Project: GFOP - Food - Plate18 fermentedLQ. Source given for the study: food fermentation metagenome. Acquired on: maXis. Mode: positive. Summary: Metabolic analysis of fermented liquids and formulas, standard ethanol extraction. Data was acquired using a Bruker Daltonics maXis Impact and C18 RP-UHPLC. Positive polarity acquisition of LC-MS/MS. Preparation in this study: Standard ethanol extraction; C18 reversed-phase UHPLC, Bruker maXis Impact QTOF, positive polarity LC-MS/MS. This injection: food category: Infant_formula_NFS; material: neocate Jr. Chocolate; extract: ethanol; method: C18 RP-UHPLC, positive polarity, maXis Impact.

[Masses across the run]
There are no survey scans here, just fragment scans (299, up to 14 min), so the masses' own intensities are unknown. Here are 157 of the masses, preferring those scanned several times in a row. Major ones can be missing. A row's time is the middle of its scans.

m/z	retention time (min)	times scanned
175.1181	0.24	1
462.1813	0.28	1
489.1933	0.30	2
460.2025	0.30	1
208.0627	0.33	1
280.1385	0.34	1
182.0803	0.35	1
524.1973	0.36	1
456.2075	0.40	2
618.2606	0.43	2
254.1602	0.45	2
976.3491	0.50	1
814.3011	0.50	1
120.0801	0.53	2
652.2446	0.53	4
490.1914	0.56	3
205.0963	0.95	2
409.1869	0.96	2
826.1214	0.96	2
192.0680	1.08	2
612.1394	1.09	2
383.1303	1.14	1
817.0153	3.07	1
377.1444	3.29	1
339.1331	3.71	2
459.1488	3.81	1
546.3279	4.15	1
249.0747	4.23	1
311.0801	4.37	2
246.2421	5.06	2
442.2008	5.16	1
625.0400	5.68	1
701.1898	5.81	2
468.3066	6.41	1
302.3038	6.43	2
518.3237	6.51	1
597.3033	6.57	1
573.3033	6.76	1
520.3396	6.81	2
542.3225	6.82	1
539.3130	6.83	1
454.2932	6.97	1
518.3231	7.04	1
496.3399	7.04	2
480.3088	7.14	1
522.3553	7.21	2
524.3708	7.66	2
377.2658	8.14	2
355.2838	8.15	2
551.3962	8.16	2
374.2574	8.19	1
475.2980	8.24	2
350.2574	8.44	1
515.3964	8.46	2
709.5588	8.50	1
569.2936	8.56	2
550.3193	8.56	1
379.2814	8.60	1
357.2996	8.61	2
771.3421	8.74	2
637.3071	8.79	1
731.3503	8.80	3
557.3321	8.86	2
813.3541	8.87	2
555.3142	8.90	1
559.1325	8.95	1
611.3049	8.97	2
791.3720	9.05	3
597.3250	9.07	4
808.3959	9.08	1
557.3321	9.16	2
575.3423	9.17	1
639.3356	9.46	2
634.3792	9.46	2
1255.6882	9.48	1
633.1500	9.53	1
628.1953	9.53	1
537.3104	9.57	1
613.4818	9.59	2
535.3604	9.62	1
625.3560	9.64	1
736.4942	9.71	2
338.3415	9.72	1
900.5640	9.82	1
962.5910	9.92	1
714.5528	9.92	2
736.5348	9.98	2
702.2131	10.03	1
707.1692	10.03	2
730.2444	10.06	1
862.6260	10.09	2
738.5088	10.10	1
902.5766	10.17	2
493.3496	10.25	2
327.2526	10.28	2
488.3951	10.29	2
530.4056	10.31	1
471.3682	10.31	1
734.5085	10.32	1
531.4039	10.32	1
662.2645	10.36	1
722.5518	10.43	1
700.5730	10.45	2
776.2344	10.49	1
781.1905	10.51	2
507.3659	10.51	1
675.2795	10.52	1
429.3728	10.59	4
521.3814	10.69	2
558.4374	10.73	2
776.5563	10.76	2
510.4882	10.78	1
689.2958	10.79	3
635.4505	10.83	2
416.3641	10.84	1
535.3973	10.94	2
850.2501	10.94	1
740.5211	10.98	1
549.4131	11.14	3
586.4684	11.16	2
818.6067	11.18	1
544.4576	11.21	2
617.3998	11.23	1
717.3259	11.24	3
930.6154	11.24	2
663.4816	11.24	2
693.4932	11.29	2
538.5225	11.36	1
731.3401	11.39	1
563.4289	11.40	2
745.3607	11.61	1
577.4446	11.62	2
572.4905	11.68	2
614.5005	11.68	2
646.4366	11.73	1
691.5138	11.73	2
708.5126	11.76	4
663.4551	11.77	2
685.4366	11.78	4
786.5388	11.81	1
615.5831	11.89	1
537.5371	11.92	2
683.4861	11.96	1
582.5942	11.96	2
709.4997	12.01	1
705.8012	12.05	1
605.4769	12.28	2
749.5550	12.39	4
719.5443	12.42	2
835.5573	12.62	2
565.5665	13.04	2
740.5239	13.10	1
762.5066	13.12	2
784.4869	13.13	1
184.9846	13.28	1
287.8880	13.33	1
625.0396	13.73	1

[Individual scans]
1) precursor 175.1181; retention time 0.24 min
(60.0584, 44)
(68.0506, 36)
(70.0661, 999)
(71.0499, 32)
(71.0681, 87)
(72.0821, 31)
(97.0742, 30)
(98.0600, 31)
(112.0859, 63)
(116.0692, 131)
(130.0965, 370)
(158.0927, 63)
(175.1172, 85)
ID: [M+H]+ of Arginine (C6H14N4O2); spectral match. OC(=O)C(N)CCCNC(=N)N.
Annotated peaks:
70.0661 = C4H8N+
71.0499 = C4H7O+
112.0859 = C5H10N3+
116.0692 = C5H10NO2+
130.0965 = C5H12N3O+
158.0927 = C6H12N3O2+
175.1172 = C6H15N4O2+ precursor

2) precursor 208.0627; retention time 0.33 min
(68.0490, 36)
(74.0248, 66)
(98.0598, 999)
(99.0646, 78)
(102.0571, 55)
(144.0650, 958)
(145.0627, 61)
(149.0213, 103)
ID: Tentatively N-Acetylmethionine sulfoxide, CC(=O)NC(CCS(C)=O)C(=O)O (C7H13NO4S, [M+H]+). Confidence 0.56. Likely class: Carboxylic acids and derivatives.
Annotated peaks:
74.0248 = C2H4NO2+
98.0598 = C5H8NO+
144.0650 = C6H10NO3+
Chance of each structure for C7H13NO4S [M+H]+:
N-Acetylmethionine sulfoxide, CC(=O)NC(CCS(C)=O)C(=O)O, p=0.56
other, p=0.44

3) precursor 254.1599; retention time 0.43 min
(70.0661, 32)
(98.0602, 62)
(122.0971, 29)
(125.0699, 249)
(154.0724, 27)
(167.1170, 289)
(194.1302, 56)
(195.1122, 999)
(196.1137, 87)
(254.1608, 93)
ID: [M+H]+ of C11H19N5O2; a weak lead is Verpacamide A, NC(N)=NCCCC1NC(=O)C2CCCN2C1=O or something close to it. Confidence 0.68. Likely class: Carboxylic acids and derivatives.
Annotated peaks:
98.0602 = C5H8NO+
125.0699 = C6H9N2O+
167.1170 = C9H15N2O+
195.1122 = C10H15N2O2+
254.1608 = C11H20N5O2+ precursor

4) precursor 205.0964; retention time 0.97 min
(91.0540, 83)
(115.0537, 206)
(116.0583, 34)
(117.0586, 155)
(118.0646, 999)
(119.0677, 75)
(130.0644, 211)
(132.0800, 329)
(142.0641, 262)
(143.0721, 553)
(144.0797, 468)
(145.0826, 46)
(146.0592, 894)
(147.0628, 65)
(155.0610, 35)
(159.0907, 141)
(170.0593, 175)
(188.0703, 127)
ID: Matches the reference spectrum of Tryptophan. Formula C11H12N2O2, ion [M+H]+, structure C(=O)(O)C(N)Cc1c[nH]c2ccccc12.
Annotated peaks:
91.0540 = C7H7+
115.0537 = C9H7+
118.0646 = C8H8N+
130.0644 = C9H8N+ indolylmethyl (quinolinium)
132.0800 = C9H10N+
142.0641 = C10H8N+
144.0797 = C10H10N+
146.0592 = C9H8NO+
159.0907 = C10H11N2+ tryptophan immonium
170.0593 = C11H8NO+
188.0703 = C11H10NO2+

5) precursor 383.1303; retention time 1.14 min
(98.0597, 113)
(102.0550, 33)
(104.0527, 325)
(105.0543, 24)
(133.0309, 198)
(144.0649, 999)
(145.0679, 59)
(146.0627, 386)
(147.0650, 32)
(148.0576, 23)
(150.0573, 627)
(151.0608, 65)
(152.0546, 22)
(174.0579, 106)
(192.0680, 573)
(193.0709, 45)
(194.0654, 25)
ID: Likely N-acetyl-dl-methionine, CSCCC(NC(C)=O)C(=O)O (C7H13NO3S, [2M+H]+). This ion alone may not settle the call. Confidence 0.85.
Annotated peaks:
98.0597 = C5H8NO+
104.0527 = C4H10NS+
133.0309 = C5H9O2S+
144.0649 = C6H10NO3+
146.0627 = C6H12NOS+
150.0573 = C5H12NO2S+
174.0579 = C7H12NO2S+
192.0680 = C7H14NO3S+

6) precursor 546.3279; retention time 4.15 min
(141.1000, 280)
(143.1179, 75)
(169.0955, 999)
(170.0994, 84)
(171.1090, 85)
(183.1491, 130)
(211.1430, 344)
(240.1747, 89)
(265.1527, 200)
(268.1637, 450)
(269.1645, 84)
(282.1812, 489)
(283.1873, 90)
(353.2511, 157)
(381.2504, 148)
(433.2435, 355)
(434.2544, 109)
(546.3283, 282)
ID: [M+H]+ of C28H43N5O6; a weak lead is CCC(C)C(N)C(=O)N1CCCC1C(=O)NC(C)C(=O)NC(C(=O)NC(Cc1ccccc1)C(=O)O)C(C)C or something close to it. Confidence 0.52. Likely class: Polypeptides. This scan alone may not settle the call.
Annotated peaks:
143.1179 = C7H15N2O+
183.1491 = C10H19N2O+
211.1430 = C11H19N2O2+
240.1747 = C17H22N+
265.1527 = C14H21N2O3+
268.1637 = C13H22N3O3+
282.1812 = C14H24N3O3+
546.3283 = C28H44N5O6+ precursor
Chance of each structure for C28H43N5O6 [M+H]+:
CCC(C)C(N)C(=O)N1CCCC1C(=O)NC(C)C(=O)NC(C(=O)NC(Cc1ccccc1)C(=O)O)C(C)C, p=0.37
CC(C)CC(N)C(=O)N1CCCC1C(=O)NC(C)C(=O)NC(C(=O)NC(Cc1ccccc1)C(=O)O)C(C)C (in silico), p=0.03
other, p=0.60

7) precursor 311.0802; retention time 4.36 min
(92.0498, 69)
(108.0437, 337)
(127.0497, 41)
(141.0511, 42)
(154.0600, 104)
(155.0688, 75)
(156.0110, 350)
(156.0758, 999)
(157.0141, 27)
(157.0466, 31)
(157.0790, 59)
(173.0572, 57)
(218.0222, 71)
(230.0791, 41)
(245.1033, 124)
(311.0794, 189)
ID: Likely Sulfadimethoxine, COc1cc(NS(=O)(=O)c2ccc(N)cc2)nc(OC)n1 (C12H14N4O4S, [M+H]+). Confidence 0.79. Likely class: Benzene and substituted derivatives.
Annotated peaks:
92.0498 = C6H6N+
108.0437 = C6H6NO+
127.0497 = C5H7N2O2+
154.0600 = C6H8N3O2+
155.0688 = C8H11O3+
156.0110 = C6H6NO2S+
156.0758 = C6H10N3O2+
218.0222 = C6H8N3O4S+
245.1033 = C12H13N4O2+
311.0794 = C12H15N4O4S+ precursor
Chance of each structure for C12H14N4O4S [M+H]+:
Sulfadimethoxine, COc1cc(NS(=O)(=O)c2ccc(N)cc2)nc(OC)n1, p=0.79
sulphamoprine, COc1cc(OC)nc(NS(=O)(=O)c2ccc(N)cc2)n1, p=0.09
Sulfadoxine, COc1ncnc(NS(=O)(=O)c2ccc(N)cc2)c1OC, p=0.05
other, p=0.07

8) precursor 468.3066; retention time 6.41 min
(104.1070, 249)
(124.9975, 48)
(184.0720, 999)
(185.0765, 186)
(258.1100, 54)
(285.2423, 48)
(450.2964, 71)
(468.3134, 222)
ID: lysophosphatidylcholine; LPC 14:0; C22H46NO7P; [M+H]+.
Annotated peaks:
104.1070 = C5H14NO+
184.0720 = C5H15NO4P+
258.1100 = C8H21NO6P+
285.2423 = C17H33O3+
450.2964 = C22H45NO6P+

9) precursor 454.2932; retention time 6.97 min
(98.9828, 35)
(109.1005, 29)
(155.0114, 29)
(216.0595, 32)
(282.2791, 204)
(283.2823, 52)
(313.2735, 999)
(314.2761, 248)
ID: LPE 16:0, C21H44NO7P, [M+H]+; lysophosphatidylethanolamine by its class-specific fragments.
Annotated peaks:
282.2791 = C18H36NO+
313.2735 = C19H37O3+

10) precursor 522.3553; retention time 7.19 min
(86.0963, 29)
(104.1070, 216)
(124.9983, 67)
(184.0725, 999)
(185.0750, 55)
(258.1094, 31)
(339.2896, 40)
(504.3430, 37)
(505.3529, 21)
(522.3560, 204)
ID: [M+H]+ of LPC 18:1, C26H52NO7P (rule-based lipid annotation).
Annotated peaks:
104.1070 = C5H14NO+
124.9983 = C2H6O4P+
184.0725 = C5H15NO4P+
339.2896 = C21H39O3+
522.3560 = C26H53NO7P+ precursor

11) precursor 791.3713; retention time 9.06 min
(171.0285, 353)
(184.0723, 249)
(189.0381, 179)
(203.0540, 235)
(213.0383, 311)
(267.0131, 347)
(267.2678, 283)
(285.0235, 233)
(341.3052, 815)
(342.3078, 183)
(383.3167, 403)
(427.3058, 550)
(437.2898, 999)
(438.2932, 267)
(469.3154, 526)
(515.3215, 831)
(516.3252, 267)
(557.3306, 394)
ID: [M+H]+ of C37H58O18; a weak lead is CCCCCCCCCCCCCCCCCC(=O)OCC(COC(=O)C(OC(C)=O)C(OC(C)=O)C(=O)O)OC(=O)C(OC(C)=O)C(OC(C)=O)C(=O)O or something close to it. Confidence 0.56. Likely class: Carboxylic acids and derivatives.
Annotated peaks:
171.0285 = C7H7O5+
189.0381 = C7H9O6+
203.0540 = C8H11O6+
213.0383 = C9H9O6+
267.0131 = C11H7O8+
267.2678 = C18H35O+
285.0235 = C11H9O9+
341.3052 = C21H41O3+
383.3167 = C23H43O4+
427.3058 = C24H43O6+
437.2898 = C25H41O6+
469.3154 = C26H45O7+
515.3215 = C27H47O9+
557.3306 = C29H49O10+

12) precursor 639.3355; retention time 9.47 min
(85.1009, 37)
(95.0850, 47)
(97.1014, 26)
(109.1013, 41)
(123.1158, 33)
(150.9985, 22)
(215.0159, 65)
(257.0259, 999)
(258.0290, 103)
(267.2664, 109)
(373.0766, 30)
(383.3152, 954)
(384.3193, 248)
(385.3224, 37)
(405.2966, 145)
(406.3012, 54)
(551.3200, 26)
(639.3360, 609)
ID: [M+Na]+ of C31H52O12; a weak lead is CCCCCCCCCCCCCCCCCC(=O)OCC(COC(=O)C(OC(C)=O)C(OC(C)=O)C(=O)O)OC(C)=O or something close to it. Confidence 0.63. Likely class: Carboxylic acids and derivatives.
Annotated peaks:
95.0850 = C7H11+
109.1013 = C8H13+
215.0159 = C6H8NaO7+
257.0259 = C8H10NaO8+
267.2664 = C18H35O+
639.3360 = C31H52NaO12+ precursor

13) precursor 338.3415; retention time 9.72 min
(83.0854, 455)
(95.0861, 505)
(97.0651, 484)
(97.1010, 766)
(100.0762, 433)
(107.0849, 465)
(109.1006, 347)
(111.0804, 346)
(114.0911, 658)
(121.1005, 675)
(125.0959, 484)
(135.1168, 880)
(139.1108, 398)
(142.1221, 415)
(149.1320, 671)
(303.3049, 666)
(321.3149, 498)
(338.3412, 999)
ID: [M+H]+ of FA 22:1 amide, C22H43NO; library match, given at the level the spectrum supports.
Annotated peaks:
83.0854 = C6H11+
95.0861 = C7H11+
97.0651 = C6H9O+
97.1010 = C7H13+
100.0762 = C5H10NO+
107.0849 = C8H11+
109.1006 = C8H13+
111.0804 = C7H11O+
114.0911 = C6H12NO+
121.1005 = C9H13+
125.0959 = C8H13O+
135.1168 = C10H15+
139.1108 = C9H15O+
142.1221 = C8H16NO+
149.1320 = C11H17+
303.3049 = C22H39+
321.3149 = C22H41O+
338.3412 = C22H44NO+ precursor

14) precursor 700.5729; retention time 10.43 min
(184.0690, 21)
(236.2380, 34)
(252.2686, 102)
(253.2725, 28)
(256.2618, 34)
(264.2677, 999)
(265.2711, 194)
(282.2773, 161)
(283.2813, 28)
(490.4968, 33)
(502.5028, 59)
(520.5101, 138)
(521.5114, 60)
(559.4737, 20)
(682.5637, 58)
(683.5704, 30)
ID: hexosylceramide; HexCer 18:1;O2/16:0; C40H77NO8; [M+H]+.
Annotated peaks:
252.2686 = C17H34N+
264.2677 = C18H34N+
282.2773 = C18H36NO+
520.5101 = C34H66NO2+
682.5637 = C40H76NO7+

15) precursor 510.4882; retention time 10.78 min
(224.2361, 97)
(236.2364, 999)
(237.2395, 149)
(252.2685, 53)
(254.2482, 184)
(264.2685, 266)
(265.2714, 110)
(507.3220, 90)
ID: Tentatively the lipid Cer 32:1;O2 (C32H63NO3, [M+H]+). Confidence 0.60.
Annotated peaks:
224.2361 = C15H30N+
236.2364 = C16H30N+
252.2685 = C17H34N+
254.2482 = C16H32NO+
264.2685 = C18H34N+

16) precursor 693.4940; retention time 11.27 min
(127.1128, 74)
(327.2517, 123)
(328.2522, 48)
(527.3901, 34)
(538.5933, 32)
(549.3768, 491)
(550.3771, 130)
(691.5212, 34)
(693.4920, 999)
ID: Tentatively CCCCCCCC(=O)OCC(COCC(COC(=O)CCCCCCC)OC(=O)CCCCCCC)OC(=O)CCCCCCC (C38H70O9, [M+Na]+). Confidence 0.60. Likely class: Glycerolipids.
Annotated peaks:
549.3768 = C30H54NaO7+
693.4920 = C38H70NaO9+ precursor
Chance of each structure for C38H70O9 [M+Na]+:
CCCCCCCC(=O)OCC(COCC(COC(=O)CCCCCCC)OC(=O)CCCCCCC)OC(=O)CCCCCCC, p=0.60
CCCCCCCC(=O)OCC(O)CC(CCCCCC)C(=O)OC(COC(=O)CCCCCCC)COC(=O)CCCCCCC, p=0.06
other, p=0.34

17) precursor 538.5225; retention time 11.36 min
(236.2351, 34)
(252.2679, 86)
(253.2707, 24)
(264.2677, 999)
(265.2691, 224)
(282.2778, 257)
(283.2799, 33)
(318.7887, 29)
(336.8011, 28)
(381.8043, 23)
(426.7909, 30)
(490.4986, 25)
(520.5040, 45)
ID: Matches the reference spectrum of Cer 18:1;O2/16:0: C34H67NO3, ion [M+H]+. Class: ceramide.
Annotated peaks:
252.2679 = C17H34N+
264.2677 = C18H34N+
282.2778 = C18H36NO+

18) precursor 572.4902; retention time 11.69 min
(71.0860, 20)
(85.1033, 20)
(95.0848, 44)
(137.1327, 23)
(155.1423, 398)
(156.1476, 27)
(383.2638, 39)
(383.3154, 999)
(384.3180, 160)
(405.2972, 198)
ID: Level 3: TG 30:0 | C33H62O6 | [M+NH4]+.
Annotated peaks:
95.0848 = C7H11+
155.1423 = C10H19O+
383.3154 = C23H43O4+

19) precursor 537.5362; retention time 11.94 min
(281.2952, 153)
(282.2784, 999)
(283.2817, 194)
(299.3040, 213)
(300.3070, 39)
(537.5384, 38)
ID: [M+H]+ of C34H68N2O2; a weak lead is N-[2-(hexadecanoylamino)ethyl]hexadecanamide, CCCCCCCCCCCCCCCC(=O)NCCNC(=O)CCCCCCCCCCCCCCC or something close to it. Confidence 0.68. Likely class: Fatty Acyls.
Annotated peaks:
281.2952 = C18H37N2+
282.2784 = C18H36NO+
299.3040 = C18H39N2O+
537.5384 = C34H69N2O2+ precursor

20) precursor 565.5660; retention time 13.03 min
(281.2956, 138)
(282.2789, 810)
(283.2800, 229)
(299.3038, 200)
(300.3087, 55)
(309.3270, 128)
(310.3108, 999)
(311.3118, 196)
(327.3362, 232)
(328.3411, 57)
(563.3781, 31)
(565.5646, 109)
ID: Likely N-[2-(hexadecanoylamino)ethyl]octadecanamide, CCCCCCCCCCCCCCCCCC(=O)NCCNC(=O)CCCCCCCCCCCCCCC or a close isomer (C36H72N2O2, [M+H]+). Confidence 0.73.
Annotated peaks:
281.2956 = C18H37N2+
282.2789 = C18H36NO+
299.3038 = C18H39N2O+
309.3270 = C20H41N2+
310.3108 = C20H40NO+
327.3362 = C20H43N2O+
565.5646 = C36H73N2O2+ precursor

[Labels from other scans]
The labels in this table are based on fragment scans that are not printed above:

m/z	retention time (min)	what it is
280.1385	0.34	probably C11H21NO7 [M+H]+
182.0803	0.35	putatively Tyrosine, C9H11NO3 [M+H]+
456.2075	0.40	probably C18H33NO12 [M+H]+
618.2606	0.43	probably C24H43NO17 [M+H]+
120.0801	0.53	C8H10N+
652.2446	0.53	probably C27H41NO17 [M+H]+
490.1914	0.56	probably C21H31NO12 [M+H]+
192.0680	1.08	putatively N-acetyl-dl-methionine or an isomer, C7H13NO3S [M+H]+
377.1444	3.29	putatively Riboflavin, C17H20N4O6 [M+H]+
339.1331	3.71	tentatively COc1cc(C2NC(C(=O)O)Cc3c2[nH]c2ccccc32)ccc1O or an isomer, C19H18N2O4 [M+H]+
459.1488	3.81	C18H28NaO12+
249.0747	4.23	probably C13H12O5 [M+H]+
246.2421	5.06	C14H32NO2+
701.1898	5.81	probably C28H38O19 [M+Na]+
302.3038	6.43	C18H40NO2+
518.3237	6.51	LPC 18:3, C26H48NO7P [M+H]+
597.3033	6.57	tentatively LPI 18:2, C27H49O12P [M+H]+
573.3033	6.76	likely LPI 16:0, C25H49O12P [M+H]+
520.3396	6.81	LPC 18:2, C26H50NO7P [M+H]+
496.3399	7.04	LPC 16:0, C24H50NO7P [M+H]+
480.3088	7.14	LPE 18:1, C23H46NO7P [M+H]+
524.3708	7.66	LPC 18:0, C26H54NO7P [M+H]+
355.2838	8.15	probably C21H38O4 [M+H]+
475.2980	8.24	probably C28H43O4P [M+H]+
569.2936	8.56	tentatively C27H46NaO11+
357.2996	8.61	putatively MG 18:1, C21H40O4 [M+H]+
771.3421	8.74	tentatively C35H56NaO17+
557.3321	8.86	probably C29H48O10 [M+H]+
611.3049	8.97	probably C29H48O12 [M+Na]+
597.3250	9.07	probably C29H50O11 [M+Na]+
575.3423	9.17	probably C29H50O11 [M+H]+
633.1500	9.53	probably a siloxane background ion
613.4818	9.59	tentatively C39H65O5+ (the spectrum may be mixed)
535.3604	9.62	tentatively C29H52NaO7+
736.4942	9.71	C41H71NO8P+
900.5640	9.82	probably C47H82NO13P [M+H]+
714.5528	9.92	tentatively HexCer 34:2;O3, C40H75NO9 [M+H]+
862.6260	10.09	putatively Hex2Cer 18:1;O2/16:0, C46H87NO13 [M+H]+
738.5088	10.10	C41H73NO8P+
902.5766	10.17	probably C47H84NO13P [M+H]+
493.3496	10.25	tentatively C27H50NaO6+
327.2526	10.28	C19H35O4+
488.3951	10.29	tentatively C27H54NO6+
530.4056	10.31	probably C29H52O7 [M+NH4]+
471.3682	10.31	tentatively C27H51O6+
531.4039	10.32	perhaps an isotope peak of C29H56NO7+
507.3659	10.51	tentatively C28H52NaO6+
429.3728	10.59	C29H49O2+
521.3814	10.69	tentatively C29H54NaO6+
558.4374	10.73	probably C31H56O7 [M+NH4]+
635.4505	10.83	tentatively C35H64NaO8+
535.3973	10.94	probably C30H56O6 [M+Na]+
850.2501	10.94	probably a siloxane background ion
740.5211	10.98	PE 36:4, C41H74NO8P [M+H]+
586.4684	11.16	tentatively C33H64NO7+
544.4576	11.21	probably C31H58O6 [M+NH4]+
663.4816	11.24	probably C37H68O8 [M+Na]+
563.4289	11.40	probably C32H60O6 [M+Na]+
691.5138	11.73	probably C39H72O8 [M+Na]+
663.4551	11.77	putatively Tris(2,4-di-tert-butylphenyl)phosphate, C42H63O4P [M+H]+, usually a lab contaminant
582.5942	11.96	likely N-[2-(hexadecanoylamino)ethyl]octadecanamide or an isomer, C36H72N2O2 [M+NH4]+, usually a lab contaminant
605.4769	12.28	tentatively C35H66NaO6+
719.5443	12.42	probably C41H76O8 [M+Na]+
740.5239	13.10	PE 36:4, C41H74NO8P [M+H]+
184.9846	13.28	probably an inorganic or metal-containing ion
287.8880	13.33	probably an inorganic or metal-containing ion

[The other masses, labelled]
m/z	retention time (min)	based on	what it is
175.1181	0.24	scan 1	putatively Arginine, C6H14N4O2 [M+H]+
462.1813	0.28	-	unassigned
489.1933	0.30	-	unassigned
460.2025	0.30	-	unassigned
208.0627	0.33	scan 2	tentatively N-Acetylmethionine sulfoxide, C7H13NO4S [M+H]+
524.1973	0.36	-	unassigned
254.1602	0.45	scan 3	tentatively Verpacamide A or an isomer, C11H19N5O2 [M+H]+
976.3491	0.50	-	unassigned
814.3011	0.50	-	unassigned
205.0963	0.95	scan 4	putatively Tryptophan, C11H12N2O2 [M+H]+
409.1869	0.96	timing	probably [2M+H]+ of the molecule that gives 205.0963 (putatively Tryptophan)
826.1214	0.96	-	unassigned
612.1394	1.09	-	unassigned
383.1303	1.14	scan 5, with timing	probably [2M+H]+ of the molecule that gives 192.0680 (putatively N-acetyl-dl-methionine or an isomer)
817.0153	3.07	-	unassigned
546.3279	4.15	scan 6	tentatively CCC(C)C(N)C(=O)N1CCCC1C(=O)NC(C)C(=O)NC(C(=O)NC(Cc1ccccc1)C(=O)O)C(C)C or an isomer, C28H43N5O6 [M+H]+
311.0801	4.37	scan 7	likely Sulfadimethoxine, C12H14N4O4S [M+H]+, often an added standard
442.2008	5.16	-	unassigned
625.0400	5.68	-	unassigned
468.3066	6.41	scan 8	LPC 14:0, C22H46NO7P [M+H]+
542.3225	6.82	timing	probably [M+Na]+ of the molecule that gives 520.3396 (LPC 18:2)
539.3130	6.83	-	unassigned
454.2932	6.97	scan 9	LPE 16:0, C21H44NO7P [M+H]+
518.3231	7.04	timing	probably [M+Na]+ of the molecule that gives 496.3399 (LPC 16:0)
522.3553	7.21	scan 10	LPC 18:1, C26H52NO7P [M+H]+
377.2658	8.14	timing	probably [M+Na]+ of the molecule that gives 355.2838 (C21H38O4)
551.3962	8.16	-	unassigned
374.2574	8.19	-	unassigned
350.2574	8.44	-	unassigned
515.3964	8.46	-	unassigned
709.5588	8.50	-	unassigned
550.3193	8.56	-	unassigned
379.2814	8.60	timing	probably [M+Na]+ of the molecule that gives 357.2996 (putatively MG 18:1)
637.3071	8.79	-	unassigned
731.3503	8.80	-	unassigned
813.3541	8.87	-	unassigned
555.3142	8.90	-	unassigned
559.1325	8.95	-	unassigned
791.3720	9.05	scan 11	tentatively CCCCCCCCCCCCCCCCCC(=O)OCC(COC(=O)C(OC(C)=O)C(OC(C)=O)C(=O)O)OC(=O)C(OC(C)=O)C(OC(C)=O)C(=O)O or an isomer, C37H58O18 [M+H]+
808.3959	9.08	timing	probably [M+NH4]+ of the molecule that gives 791.3720 (C37H58O18)
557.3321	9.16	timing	probably [M+H-H2O]+ of the molecule that gives 575.3423 (C29H50O11)
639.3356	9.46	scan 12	tentatively CCCCCCCCCCCCCCCCCC(=O)OCC(COC(=O)C(OC(C)=O)C(OC(C)=O)C(=O)O)OC(C)=O or an isomer, C31H52O12 [M+Na]+
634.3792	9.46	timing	probably [M+NH4]+ of the molecule that gives 639.3356 (C31H52O12)
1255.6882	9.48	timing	probably [2M+Na]+ of the molecule that gives 639.3356 (C31H52O12)
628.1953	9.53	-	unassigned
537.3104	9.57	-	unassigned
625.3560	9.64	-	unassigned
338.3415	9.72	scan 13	putatively FA 22:1 amide, C22H43NO [M+H]+, usually a lab contaminant
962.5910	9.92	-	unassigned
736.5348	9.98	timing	probably [M+Na]+ of the molecule that gives 714.5528 (tentatively HexCer 34:2;O3)
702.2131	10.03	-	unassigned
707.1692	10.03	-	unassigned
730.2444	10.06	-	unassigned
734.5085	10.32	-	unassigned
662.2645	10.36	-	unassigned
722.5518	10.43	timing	probably [M+Na]+ of the molecule that gives 700.5730 (HexCer 18:1;O2/16:0)
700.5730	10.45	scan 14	HexCer 18:1;O2/16:0, C40H77NO8 [M+H]+
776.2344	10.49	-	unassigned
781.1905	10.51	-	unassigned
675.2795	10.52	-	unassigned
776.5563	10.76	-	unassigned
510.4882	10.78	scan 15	tentatively Cer 32:1;O2, C32H63NO3 [M+H]+
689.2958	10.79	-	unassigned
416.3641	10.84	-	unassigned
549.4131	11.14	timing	probably [M+Na]+ of the molecule that gives 544.4576 (C31H58O6)
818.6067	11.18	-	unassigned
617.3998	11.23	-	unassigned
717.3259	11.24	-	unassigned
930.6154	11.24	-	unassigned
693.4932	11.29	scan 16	tentatively CCCCCCCC(=O)OCC(COCC(COC(=O)CCCCCCC)OC(=O)CCCCCCC)OC(=O)CCCCCCC, C38H70O9 [M+Na]+, usually a lab contaminant
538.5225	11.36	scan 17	putatively Cer 18:1;O2/16:0, C34H67NO3 [M+H]+
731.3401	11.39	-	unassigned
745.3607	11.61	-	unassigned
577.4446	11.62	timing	probably [M+Na]+ of the molecule that gives 572.4905 (TG 30:0)
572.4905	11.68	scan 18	TG 30:0, C33H62O6 [M+NH4]+
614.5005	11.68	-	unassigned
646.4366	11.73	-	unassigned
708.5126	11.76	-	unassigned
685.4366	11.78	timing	probably [M+Na]+ of the molecule that gives 663.4551 (putatively Tris(2,4-di-tert-butylphenyl)phosphate), usually a lab contaminant
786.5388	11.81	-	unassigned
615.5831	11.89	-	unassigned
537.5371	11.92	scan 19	tentatively N-[2-(hexadecanoylamino)ethyl]hexadecanamide or an isomer, C34H68N2O2 [M+H]+, usually a lab contaminant
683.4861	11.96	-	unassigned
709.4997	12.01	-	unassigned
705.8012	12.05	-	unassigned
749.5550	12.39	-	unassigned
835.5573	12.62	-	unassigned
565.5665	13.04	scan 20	likely N-[2-(hexadecanoylamino)ethyl]octadecanamide or an isomer, C36H72N2O2 [M+H]+, usually a lab contaminant
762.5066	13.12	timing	probably [M+Na]+ of the molecule that gives 740.5239 (PE 36:4)
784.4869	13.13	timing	probably [M+2Na-H]+ of the molecule that gives 740.5239 (PE 36:4)
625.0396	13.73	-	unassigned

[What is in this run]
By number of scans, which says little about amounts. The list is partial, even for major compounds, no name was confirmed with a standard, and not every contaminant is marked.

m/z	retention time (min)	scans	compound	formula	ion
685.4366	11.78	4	putatively Tris(2,4-di-tert-butylphenyl)phosphate, usually a lab contaminant	C42H63O4P	probably [M+Na]+
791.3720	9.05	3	tentatively CCCCCCCCCCCCCCCCCC(=O)OCC(COC(=O)C(OC(C)=O)C(OC(C)=O)C(=O)O)OC(=O)C(OC(C)=O)C(OC(C)=O)C(=O)O or an isomer	C37H58O18	[M+H]+
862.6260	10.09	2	putatively Hex2Cer 18:1;O2/16:0	C46H87NO13	[M+H]+
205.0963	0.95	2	putatively Tryptophan	C11H12N2O2	[M+H]+
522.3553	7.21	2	LPC 18:1	C26H52NO7P	[M+H]+
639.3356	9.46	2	tentatively CCCCCCCCCCCCCCCCCC(=O)OCC(COC(=O)C(OC(C)=O)C(OC(C)=O)C(=O)O)OC(C)=O or an isomer	C31H52O12	[M+Na]+
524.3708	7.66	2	LPC 18:0	C26H54NO7P	[M+H]+
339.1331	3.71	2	tentatively COc1cc(C2NC(C(=O)O)Cc3c2[nH]c2ccccc32)ccc1O or an isomer	C19H18N2O4	[M+H]+
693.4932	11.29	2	tentatively CCCCCCCC(=O)OCC(COCC(COC(=O)CCCCCCC)OC(=O)CCCCCCC)OC(=O)CCCCCCC, usually a lab contaminant	C38H70O9	[M+Na]+
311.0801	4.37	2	likely Sulfadimethoxine, often an added standard	C12H14N4O4S	[M+H]+
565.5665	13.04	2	likely N-[2-(hexadecanoylamino)ethyl]octadecanamide or an isomer, usually a lab contaminant	C36H72N2O2	[M+H]+
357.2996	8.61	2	putatively MG 18:1	C21H40O4	[M+H]+
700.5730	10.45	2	HexCer 18:1;O2/16:0	C40H77NO8	[M+H]+
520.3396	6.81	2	LPC 18:2	C26H50NO7P	[M+H]+
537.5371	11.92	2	tentatively N-[2-(hexadecanoylamino)ethyl]hexadecanamide or an isomer, usually a lab contaminant	C34H68N2O2	[M+H]+
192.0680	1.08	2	putatively N-acetyl-dl-methionine or an isomer	C7H13NO3S	[M+H]+
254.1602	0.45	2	tentatively Verpacamide A or an isomer	C11H19N5O2	[M+H]+
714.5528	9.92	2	tentatively HexCer 34:2;O3	C40H75NO9	[M+H]+
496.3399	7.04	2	LPC 16:0	C24H50NO7P	[M+H]+
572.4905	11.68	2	TG 30:0	C33H62O6	[M+NH4]+
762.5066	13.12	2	PE 36:4	C41H74NO8P	probably [M+Na]+
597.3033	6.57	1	tentatively LPI 18:2	C27H49O12P	[M+H]+
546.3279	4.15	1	tentatively CCC(C)C(N)C(=O)N1CCCC1C(=O)NC(C)C(=O)NC(C(=O)NC(Cc1ccccc1)C(=O)O)C(C)C or an isomer	C28H43N5O6	[M+H]+
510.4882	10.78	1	tentatively Cer 32:1;O2	C32H63NO3	[M+H]+
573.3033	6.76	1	likely LPI 16:0	C25H49O12P	[M+H]+
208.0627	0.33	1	tentatively N-Acetylmethionine sulfoxide	C7H13NO4S	[M+H]+
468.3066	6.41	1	LPC 14:0	C22H46NO7P	[M+H]+
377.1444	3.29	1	putatively Riboflavin	C17H20N4O6	[M+H]+
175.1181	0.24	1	putatively Arginine	C6H14N4O2	[M+H]+
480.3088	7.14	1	LPE 18:1	C23H46NO7P	[M+H]+
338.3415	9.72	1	putatively FA 22:1 amide, usually a lab contaminant	C22H43NO	[M+H]+
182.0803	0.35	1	putatively Tyrosine	C9H11NO3	[M+H]+
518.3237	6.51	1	LPC 18:3	C26H48NO7P	[M+H]+
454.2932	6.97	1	LPE 16:0	C21H44NO7P	[M+H]+
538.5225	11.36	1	putatively Cer 18:1;O2/16:0	C34H67NO3	[M+H]+